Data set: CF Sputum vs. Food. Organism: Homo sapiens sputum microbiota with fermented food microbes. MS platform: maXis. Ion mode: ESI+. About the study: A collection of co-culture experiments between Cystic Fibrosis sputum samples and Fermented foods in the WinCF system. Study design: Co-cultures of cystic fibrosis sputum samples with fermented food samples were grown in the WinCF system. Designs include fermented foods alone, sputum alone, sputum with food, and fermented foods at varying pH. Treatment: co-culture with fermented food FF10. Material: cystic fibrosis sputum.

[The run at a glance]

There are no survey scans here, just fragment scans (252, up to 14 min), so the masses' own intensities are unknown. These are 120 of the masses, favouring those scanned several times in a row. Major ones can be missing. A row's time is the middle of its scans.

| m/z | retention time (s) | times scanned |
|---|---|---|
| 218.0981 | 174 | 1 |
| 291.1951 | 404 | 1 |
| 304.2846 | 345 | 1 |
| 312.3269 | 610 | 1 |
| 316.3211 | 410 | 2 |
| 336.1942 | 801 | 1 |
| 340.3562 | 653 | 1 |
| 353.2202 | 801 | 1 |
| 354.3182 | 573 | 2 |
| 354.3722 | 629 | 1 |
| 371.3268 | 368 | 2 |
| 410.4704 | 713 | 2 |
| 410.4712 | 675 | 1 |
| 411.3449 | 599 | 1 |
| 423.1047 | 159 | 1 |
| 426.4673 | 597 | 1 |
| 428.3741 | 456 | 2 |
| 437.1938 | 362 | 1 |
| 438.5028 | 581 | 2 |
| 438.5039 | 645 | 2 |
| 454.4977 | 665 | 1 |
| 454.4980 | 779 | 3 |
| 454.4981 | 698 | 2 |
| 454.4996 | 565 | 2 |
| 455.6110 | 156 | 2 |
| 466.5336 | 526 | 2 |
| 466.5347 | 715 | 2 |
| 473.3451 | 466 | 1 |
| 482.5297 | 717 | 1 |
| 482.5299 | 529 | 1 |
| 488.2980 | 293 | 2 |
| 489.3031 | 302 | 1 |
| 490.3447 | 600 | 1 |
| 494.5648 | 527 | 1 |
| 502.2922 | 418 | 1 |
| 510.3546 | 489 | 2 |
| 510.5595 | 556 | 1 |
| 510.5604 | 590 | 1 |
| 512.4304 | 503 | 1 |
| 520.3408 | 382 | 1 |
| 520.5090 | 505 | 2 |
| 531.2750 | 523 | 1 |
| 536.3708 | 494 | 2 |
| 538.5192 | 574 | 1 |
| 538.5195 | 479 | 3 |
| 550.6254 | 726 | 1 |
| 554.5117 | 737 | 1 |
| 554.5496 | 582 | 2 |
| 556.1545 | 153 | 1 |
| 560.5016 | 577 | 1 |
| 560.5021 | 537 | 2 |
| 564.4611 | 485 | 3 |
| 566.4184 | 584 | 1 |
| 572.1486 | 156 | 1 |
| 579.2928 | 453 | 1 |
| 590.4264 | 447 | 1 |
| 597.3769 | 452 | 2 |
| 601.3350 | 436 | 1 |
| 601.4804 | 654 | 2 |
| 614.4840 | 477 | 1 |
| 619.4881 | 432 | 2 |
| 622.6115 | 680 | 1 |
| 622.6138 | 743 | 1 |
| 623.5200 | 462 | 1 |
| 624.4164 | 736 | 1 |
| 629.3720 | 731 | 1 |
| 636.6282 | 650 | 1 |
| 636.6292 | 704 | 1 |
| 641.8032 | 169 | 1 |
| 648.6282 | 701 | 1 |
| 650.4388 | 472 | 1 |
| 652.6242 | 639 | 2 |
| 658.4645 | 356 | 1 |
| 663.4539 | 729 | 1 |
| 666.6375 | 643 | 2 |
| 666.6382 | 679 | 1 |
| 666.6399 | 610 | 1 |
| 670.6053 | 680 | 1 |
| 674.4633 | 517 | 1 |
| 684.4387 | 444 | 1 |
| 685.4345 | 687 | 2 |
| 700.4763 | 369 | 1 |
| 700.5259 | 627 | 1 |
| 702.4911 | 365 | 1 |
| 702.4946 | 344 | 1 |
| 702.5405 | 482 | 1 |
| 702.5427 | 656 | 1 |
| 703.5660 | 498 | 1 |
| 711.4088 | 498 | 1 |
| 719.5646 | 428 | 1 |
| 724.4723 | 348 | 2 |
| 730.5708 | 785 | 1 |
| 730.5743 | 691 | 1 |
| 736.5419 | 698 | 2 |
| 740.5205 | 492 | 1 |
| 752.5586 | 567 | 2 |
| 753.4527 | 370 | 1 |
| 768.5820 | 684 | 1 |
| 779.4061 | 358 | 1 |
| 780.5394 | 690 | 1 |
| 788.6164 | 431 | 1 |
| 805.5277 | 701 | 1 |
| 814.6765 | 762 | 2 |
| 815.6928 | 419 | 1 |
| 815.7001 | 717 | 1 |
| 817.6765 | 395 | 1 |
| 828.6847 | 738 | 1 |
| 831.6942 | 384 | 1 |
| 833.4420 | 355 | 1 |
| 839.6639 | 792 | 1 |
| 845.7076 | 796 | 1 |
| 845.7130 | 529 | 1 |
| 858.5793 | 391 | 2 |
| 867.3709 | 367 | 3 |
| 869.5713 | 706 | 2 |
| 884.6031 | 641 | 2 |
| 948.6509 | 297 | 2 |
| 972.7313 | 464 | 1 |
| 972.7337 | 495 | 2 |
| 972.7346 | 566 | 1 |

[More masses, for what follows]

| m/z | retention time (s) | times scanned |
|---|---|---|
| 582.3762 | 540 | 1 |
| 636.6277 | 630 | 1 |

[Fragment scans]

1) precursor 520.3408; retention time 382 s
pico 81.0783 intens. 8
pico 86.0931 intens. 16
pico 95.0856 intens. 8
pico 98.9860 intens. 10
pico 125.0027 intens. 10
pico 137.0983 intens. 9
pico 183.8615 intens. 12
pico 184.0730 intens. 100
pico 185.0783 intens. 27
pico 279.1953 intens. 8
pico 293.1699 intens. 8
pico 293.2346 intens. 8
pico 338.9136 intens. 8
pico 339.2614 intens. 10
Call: Level 3: LPC 18:2 | C26H50NO7P | [M+H]+.
Assigned peaks:
  95.0856 C7H11+
  279.1953 C17H27O3+

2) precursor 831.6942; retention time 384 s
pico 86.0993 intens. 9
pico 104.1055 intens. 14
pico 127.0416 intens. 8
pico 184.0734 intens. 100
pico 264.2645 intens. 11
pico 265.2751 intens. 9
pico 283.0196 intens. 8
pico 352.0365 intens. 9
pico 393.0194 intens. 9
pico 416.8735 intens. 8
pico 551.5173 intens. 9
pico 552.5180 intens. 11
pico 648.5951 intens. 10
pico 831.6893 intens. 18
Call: Tentatively the lipid SM 42:1;O3 (C47H95N2O7P, [M+H]+). Confidence 0.62.
Assigned peaks:
  551.5173 C34H67N2O3+
  648.5951 C41H78NO4+
  831.6893 precursor

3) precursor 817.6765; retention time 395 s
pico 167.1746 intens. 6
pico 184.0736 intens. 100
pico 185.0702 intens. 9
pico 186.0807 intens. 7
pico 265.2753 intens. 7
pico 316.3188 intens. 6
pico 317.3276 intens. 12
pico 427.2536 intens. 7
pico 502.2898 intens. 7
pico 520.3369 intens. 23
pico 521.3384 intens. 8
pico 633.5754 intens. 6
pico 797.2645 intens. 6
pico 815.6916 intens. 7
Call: Likely the lipid PC O-38:2 (C46H90NO7P, [M+NH4]+). A better scan would help confirm this. Confidence 0.70.

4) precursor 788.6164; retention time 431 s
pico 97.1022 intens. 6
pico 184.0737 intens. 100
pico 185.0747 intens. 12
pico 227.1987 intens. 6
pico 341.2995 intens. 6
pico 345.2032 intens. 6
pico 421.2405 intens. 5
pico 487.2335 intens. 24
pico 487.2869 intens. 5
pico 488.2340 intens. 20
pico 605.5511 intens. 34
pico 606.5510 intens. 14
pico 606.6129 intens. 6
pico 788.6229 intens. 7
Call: Level 3: PC 36:1 | C44H86NO8P | [M+H]+. Sum composition; the individual chains are not resolved.
Assigned peaks:
  97.1022 C7H13+
  345.2032 C14H34O7P+
  605.5511 C39H73O4+
  788.6229 precursor

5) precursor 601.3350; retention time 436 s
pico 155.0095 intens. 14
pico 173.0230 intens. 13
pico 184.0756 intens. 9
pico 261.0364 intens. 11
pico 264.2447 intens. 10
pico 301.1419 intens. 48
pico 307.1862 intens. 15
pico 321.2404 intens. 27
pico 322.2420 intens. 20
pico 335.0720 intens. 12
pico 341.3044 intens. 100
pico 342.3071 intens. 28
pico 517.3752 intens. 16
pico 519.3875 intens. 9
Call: Likely the lipid LPI 18:0 (C27H53O12P, [M+H]+). A better scan would help confirm this. Confidence 0.70.
Assigned peaks:
  261.0364 C6H14O9P+
  301.1419 C11H26O7P+
  341.3044 C21H41O3+

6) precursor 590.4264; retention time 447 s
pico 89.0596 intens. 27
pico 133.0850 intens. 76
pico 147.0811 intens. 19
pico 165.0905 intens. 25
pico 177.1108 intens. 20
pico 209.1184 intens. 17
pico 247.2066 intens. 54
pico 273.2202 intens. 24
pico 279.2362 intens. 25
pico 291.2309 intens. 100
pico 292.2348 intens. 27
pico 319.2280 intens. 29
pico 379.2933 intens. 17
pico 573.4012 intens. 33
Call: [M+NH4]+ of C31H56O9; a weak lead is CCCCCCCCCc1ccc(OCCOCCOCCOCCOCCOCCOCCOCCO)cc1 or something close to it. Confidence 0.52. Class: Benzene and substituted derivatives.
Assigned peaks:
  147.0811 C10H11O+
  165.0905 C10H13O2+
  209.1184 C12H17O3+
  247.2066 C17H27O+
  291.2309 C19H31O2+
  319.2280 C20H31O3+
  573.4012 C31H57O9+ (loss of NH3)
Ranked candidates for C31H56O9 [M+NH4]+:
  CCCCCCC(C)(C)c1ccc(OCCOCCOCCOCCOCCOCCOCCOCCO)cc1, p=0.19
  CCCCCCCCCc1ccc(OCCOCCOCCOCCOCCOCCOCCOCCO)cc1, p=0.19
  none of these, p=0.62

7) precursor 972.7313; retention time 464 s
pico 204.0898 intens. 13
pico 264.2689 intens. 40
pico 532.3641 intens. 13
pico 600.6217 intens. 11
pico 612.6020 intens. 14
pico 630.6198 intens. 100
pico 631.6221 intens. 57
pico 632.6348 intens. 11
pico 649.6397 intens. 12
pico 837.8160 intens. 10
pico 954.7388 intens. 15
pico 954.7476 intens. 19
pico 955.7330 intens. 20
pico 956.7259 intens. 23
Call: Likely the lipid Hex2Cer 42:2;O2 (C54H101NO13, [M+H]+). Confidence 0.74.
Assigned peaks:
  264.2689 C18H34N+
  630.6198 C42H80NO2+
  632.6348 C42H82NO2+
  955.7330 C54H101NO12+•

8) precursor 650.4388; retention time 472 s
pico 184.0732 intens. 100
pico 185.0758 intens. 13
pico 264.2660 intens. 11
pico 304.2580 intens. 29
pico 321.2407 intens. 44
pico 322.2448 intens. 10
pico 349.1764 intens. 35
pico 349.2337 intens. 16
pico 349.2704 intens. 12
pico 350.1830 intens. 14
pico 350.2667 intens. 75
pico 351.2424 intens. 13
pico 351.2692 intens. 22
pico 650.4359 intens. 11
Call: Tentatively the lipid PC 25:1;O (C33H64NO9P, [M+H]+). Confidence 0.67.
Assigned peaks:
  349.1764 C16H30O6P+
  351.2424 C20H33NO4+•
  650.4359 precursor

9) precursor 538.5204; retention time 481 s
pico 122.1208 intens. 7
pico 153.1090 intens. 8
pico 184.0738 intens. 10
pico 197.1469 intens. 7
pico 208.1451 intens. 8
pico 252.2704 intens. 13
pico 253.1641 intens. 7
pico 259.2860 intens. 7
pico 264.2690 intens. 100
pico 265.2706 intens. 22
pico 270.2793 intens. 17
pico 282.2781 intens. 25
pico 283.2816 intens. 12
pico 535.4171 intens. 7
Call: Fragments are those of a ceramide. Mass fits Cer 18:1;O2/16:0, C34H67NO3, as [M+H]+. Double-bond positions are not determined.
Assigned peaks:
  264.2690 C18H34N+
  270.2793 C17H36NO+
  282.2781 C18H36NO+

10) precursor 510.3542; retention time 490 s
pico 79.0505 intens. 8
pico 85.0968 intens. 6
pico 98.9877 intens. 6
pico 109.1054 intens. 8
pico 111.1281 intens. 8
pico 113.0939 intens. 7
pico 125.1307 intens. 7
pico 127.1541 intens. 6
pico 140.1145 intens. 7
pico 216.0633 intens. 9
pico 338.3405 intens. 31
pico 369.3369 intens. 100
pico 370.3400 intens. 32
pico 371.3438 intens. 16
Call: [M+H]+ of LPE 20:0, C25H52NO7P (rule-based lipid annotation).
Assigned peaks:
  216.0633 C5H15NO6P+
  369.3369 C23H45O3+

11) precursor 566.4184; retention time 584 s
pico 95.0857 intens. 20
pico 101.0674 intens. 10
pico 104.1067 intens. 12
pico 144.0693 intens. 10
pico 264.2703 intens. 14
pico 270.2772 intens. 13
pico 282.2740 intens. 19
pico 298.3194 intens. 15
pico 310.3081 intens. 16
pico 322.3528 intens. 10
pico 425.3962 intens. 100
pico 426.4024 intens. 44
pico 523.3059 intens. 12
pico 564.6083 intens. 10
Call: Lipid: LPE 24:0 (C29H60NO7P, [M+H]+). Branching and the place of the chain on the backbone are not determined.
Assigned peaks:
  95.0857 C7H11+
  264.2703 C18H34N+

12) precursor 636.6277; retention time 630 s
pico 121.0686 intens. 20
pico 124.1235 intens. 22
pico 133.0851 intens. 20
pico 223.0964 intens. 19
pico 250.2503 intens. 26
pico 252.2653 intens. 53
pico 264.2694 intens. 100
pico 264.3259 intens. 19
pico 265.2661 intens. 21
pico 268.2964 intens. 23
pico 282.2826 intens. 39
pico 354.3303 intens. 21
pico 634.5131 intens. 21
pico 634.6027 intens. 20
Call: Likely the lipid Cer 41:1;O2 (C41H81NO3, [M+H]+). Much of the strong signal is not assigned to this ion.

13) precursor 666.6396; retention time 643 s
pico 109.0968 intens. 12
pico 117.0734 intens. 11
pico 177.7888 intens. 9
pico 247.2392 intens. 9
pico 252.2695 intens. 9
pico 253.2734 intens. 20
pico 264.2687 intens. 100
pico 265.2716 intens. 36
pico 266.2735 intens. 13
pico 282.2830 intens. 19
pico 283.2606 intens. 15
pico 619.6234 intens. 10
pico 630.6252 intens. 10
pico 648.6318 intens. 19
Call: Likely the lipid Cer 42:1;O3 (C42H83NO4, [M+H]+).

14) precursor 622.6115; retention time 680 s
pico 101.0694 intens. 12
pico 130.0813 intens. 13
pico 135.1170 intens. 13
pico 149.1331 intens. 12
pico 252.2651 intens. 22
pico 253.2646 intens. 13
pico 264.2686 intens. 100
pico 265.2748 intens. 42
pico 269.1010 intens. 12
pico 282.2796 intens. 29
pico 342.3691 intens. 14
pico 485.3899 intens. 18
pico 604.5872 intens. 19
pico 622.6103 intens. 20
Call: [M+H]+ of Cer 18:1;O2/22:0, C40H79NO3 (rule-based lipid annotation). Double-bond positions are not determined.
Assigned peaks:
  135.1170 C10H15+
  149.1331 C11H17+
  264.2686 C18H34N+
  282.2796 C18H36NO+
  622.6103 precursor

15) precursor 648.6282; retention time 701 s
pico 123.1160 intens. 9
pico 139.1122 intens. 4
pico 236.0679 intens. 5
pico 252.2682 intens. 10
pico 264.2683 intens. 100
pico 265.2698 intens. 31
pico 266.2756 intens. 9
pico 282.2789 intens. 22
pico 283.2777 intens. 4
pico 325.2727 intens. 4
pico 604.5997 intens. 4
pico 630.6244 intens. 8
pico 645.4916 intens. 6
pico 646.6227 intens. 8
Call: The fragments point to ceramide: Cer 18:1;O2/24:1, C42H81NO3, [M+H]+. Double-bond positions are not determined.
Assigned peaks:
  139.1122 C9H15O+
  252.2682 C17H34N+
  264.2683 C18H34N+
  282.2789 C18H36NO+
  325.2727 C20H37O3+

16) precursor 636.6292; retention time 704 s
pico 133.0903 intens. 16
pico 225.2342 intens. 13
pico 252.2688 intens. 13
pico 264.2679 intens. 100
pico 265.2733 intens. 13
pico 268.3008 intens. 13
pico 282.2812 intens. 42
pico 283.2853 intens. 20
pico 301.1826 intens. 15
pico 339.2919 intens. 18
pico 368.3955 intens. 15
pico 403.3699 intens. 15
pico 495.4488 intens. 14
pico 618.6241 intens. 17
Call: The fragments point to ceramide: Cer 18:1;O2/23:0, C41H81NO3, [M+H]+. Double-bond positions are not determined.
Assigned peaks:
  252.2688 C17H34N+
  264.2679 C18H34N+
  268.3008 C18H38N+

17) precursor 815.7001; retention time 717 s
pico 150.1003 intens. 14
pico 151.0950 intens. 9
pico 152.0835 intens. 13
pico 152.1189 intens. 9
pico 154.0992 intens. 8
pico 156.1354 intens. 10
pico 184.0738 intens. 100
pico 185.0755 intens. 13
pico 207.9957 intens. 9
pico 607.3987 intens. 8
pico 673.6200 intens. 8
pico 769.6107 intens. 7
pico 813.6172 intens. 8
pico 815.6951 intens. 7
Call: sphingomyelin; SM 42:1;O2; C47H95N2O6P; [M+H]+.

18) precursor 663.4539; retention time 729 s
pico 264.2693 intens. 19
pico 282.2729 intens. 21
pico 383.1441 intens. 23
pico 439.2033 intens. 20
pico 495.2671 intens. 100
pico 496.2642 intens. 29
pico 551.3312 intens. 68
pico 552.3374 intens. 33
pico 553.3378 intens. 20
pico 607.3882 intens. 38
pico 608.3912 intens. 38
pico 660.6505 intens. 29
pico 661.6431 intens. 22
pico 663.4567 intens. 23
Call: [M+H]+ of C42H63O4P; probably Tris(2,4-di-tert-butylphenyl)phosphate, CC(C)(C)c1ccc(OP(=O)(Oc2ccc(C(C)(C)C)cc2C(C)(C)C)Oc2ccc(C(C)(C)C)cc2C(C)(C)C)c(C(C)(C)C)c1 or a near isomer.

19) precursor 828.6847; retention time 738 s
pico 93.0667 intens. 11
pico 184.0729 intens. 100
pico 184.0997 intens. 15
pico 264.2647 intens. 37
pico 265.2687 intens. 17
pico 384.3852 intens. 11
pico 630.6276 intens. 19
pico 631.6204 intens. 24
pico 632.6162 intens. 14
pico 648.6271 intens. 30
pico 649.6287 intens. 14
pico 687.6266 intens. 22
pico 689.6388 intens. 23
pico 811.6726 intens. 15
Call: [M+H]+ of PC O-40:2, C48H94NO7P (rule-based lipid annotation).
Assigned peaks:
  384.3852 C24H50NO2+
  631.6204 C46H79+
  632.6162 C45H78N+
  648.6271 C42H82NO3+
  687.6266 C45H83O4+

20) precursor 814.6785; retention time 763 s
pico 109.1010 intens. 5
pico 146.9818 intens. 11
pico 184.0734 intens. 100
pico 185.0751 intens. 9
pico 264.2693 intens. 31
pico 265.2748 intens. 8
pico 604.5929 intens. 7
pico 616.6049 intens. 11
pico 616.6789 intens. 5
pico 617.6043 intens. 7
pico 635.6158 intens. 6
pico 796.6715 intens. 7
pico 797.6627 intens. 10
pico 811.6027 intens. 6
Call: Likely the lipid SM 41:3;O2 (C46H89N2O6P, [M+NH4]+). Confidence 0.74.
Assigned peaks:
  109.1010 C8H13+
  264.2693 C18H34N+
  616.6049 C41H78NO2+
  616.6789 C43H86N+
  617.6043 C45H77+
  635.6158 C45H79O+
  796.6715 C46H91N3O5P+ (loss of H2O)

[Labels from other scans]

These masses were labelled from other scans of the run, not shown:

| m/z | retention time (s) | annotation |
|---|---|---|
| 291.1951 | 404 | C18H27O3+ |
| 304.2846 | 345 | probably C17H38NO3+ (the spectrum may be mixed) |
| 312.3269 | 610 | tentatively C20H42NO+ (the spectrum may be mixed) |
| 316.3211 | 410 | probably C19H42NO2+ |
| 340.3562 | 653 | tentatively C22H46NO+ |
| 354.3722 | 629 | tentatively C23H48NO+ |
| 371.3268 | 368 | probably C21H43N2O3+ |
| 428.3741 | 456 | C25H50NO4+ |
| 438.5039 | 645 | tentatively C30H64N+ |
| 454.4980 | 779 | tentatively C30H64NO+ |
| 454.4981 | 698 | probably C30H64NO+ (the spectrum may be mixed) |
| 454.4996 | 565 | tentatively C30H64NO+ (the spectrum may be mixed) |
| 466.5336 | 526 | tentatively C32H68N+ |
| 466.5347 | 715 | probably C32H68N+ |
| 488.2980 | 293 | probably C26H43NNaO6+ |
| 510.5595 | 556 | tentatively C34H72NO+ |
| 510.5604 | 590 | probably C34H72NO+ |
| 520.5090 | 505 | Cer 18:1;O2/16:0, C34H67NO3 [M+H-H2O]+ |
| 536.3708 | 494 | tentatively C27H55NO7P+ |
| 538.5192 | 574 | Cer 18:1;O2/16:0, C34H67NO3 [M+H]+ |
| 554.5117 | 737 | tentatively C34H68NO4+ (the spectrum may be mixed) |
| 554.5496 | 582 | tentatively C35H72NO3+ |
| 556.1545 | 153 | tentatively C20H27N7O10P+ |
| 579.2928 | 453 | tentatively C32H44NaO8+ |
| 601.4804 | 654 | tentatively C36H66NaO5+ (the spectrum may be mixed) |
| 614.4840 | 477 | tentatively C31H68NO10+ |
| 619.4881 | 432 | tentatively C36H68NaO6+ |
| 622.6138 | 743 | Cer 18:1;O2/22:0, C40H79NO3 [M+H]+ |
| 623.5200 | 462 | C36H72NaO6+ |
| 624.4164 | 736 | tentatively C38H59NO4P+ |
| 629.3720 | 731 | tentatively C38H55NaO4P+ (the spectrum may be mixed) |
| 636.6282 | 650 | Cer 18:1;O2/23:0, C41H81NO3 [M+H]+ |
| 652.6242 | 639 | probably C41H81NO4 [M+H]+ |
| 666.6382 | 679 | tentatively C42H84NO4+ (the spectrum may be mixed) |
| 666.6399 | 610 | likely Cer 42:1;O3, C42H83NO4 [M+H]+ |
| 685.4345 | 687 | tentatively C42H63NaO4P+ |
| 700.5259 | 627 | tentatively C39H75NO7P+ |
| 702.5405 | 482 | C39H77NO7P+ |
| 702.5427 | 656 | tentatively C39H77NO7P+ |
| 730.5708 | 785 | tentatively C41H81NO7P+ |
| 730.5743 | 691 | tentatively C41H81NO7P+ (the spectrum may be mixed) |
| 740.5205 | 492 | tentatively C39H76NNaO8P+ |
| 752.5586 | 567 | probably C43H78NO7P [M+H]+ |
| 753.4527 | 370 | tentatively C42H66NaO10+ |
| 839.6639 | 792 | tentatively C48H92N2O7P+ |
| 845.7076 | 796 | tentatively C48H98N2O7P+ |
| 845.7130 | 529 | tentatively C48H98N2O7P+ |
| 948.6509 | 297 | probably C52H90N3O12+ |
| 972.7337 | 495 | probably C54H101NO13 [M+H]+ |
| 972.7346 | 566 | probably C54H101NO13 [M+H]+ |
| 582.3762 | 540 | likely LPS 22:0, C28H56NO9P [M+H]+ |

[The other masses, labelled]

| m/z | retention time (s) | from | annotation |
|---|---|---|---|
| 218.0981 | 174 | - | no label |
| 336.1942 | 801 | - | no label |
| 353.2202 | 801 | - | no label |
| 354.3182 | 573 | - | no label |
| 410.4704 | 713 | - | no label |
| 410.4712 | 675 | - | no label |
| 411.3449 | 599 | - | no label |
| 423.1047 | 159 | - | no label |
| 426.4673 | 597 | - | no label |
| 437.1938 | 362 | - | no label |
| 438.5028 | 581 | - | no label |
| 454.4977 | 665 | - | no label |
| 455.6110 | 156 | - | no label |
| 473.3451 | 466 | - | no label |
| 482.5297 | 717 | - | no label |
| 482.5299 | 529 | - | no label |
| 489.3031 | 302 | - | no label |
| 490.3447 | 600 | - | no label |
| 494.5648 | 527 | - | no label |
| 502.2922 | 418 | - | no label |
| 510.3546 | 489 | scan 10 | LPE 20:0, C25H52NO7P [M+H]+ |
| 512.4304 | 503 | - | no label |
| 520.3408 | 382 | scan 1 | LPC 18:2, C26H50NO7P [M+H]+ |
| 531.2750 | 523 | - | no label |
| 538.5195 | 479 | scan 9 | Cer 18:1;O2/16:0, C34H67NO3 [M+H]+ |
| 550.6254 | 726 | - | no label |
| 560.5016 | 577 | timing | probably [M+Na]+ of the molecule that gives 538.5192 (Cer 18:1;O2/16:0) |
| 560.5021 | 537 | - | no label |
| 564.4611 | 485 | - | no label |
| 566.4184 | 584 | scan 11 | LPE 24:0, C29H60NO7P [M+H]+ |
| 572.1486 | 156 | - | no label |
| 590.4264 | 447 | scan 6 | tentatively CCCCCCCCCc1ccc(OCCOCCOCCOCCOCCOCCOCCOCCO)cc1 or an isomer, C31H56O9 [M+NH4]+, usually a lab contaminant |
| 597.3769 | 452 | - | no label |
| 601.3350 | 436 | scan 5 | likely LPI 18:0, C27H53O12P [M+H]+ |
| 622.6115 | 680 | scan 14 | Cer 18:1;O2/22:0, C40H79NO3 [M+H]+ |
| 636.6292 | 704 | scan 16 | Cer 18:1;O2/23:0, C41H81NO3 [M+H]+ |
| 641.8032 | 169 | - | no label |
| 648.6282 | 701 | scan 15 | Cer 18:1;O2/24:1, C42H81NO3 [M+H]+ |
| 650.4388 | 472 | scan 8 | tentatively PC 25:1;O, C33H64NO9P [M+H]+ |
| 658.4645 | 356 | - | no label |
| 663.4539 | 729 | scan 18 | likely Tris(2,4-di-tert-butylphenyl)phosphate or an isomer, C42H63O4P [M+H]+, usually a lab contaminant |
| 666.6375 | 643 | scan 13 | likely Cer 42:1;O3, C42H83NO4 [M+H]+ |
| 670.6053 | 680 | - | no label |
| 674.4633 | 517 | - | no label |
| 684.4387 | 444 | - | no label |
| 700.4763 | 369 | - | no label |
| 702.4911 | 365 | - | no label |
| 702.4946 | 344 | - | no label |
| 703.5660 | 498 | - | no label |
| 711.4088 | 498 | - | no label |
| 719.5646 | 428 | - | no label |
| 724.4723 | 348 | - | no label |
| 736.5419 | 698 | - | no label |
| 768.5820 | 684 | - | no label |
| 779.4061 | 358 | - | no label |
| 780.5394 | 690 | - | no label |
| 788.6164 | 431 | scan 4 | PC 36:1, C44H86NO8P [M+H]+ |
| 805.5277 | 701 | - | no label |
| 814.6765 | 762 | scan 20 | likely SM 41:3;O2, C46H89N2O6P [M+NH4]+ |
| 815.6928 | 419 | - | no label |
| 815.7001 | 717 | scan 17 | SM 42:1;O2, C47H95N2O6P [M+H]+ |
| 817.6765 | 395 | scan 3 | likely PC O-38:2, C46H90NO7P [M+NH4]+ |
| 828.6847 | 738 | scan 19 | PC O-40:2, C48H94NO7P [M+H]+ |
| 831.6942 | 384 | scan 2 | tentatively SM 42:1;O3, C47H95N2O7P [M+H]+ |
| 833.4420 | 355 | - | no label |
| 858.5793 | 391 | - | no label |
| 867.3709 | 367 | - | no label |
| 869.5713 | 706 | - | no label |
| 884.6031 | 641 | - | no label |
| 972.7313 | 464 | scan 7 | likely Hex2Cer 42:2;O2, C54H101NO13 [M+H]+ |
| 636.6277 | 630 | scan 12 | likely Cer 41:1;O2, C41H81NO3 [M+H]+ (the spectrum may be mixed) |

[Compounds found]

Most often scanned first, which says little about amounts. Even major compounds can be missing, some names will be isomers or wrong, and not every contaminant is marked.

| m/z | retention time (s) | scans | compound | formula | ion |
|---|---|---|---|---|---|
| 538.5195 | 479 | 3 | Cer 18:1;O2/16:0 | C34H67NO3 | [M+H]+ |
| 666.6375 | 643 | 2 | likely Cer 42:1;O3 | C42H83NO4 | [M+H]+ |
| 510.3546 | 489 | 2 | LPE 20:0 | C25H52NO7P | [M+H]+ |
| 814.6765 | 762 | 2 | likely SM 41:3;O2 | C46H89N2O6P | [M+NH4]+ |
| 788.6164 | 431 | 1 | PC 36:1 | C44H86NO8P | [M+H]+ |
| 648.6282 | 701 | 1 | Cer 18:1;O2/24:1 | C42H81NO3 | [M+H]+ |
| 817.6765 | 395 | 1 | likely PC O-38:2 | C46H90NO7P | [M+NH4]+ |
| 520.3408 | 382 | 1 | LPC 18:2 | C26H50NO7P | [M+H]+ |
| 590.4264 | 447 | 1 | tentatively CCCCCCCCCc1ccc(OCCOCCOCCOCCOCCOCCOCCOCCO)cc1 or an isomer, usually a lab contaminant | C31H56O9 | [M+NH4]+ |
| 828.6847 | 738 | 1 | PC O-40:2 | C48H94NO7P | [M+H]+ |
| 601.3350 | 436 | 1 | likely LPI 18:0 | C27H53O12P | [M+H]+ |
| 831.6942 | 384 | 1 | tentatively SM 42:1;O3 | C47H95N2O7P | [M+H]+ |
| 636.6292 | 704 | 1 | Cer 18:1;O2/23:0 | C41H81NO3 | [M+H]+ |
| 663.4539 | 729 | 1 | likely Tris(2,4-di-tert-butylphenyl)phosphate or an isomer, usually a lab contaminant | C42H63O4P | [M+H]+ |
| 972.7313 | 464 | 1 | likely Hex2Cer 42:2;O2 | C54H101NO13 | [M+H]+ |
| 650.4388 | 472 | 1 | tentatively PC 25:1;O | C33H64NO9P | [M+H]+ |
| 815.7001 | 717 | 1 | SM 42:1;O2 | C47H95N2O6P | [M+H]+ |
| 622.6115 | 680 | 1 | Cer 18:1;O2/22:0 | C40H79NO3 | [M+H]+ |
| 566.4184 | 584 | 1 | LPE 24:0 | C29H60NO7P | [M+H]+ |
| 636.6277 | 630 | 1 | likely Cer 41:1;O2 (the spectrum may be mixed) | C41H81NO3 | [M+H]+ |
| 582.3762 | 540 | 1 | likely LPS 22:0 | C28H56NO9P | [M+H]+ |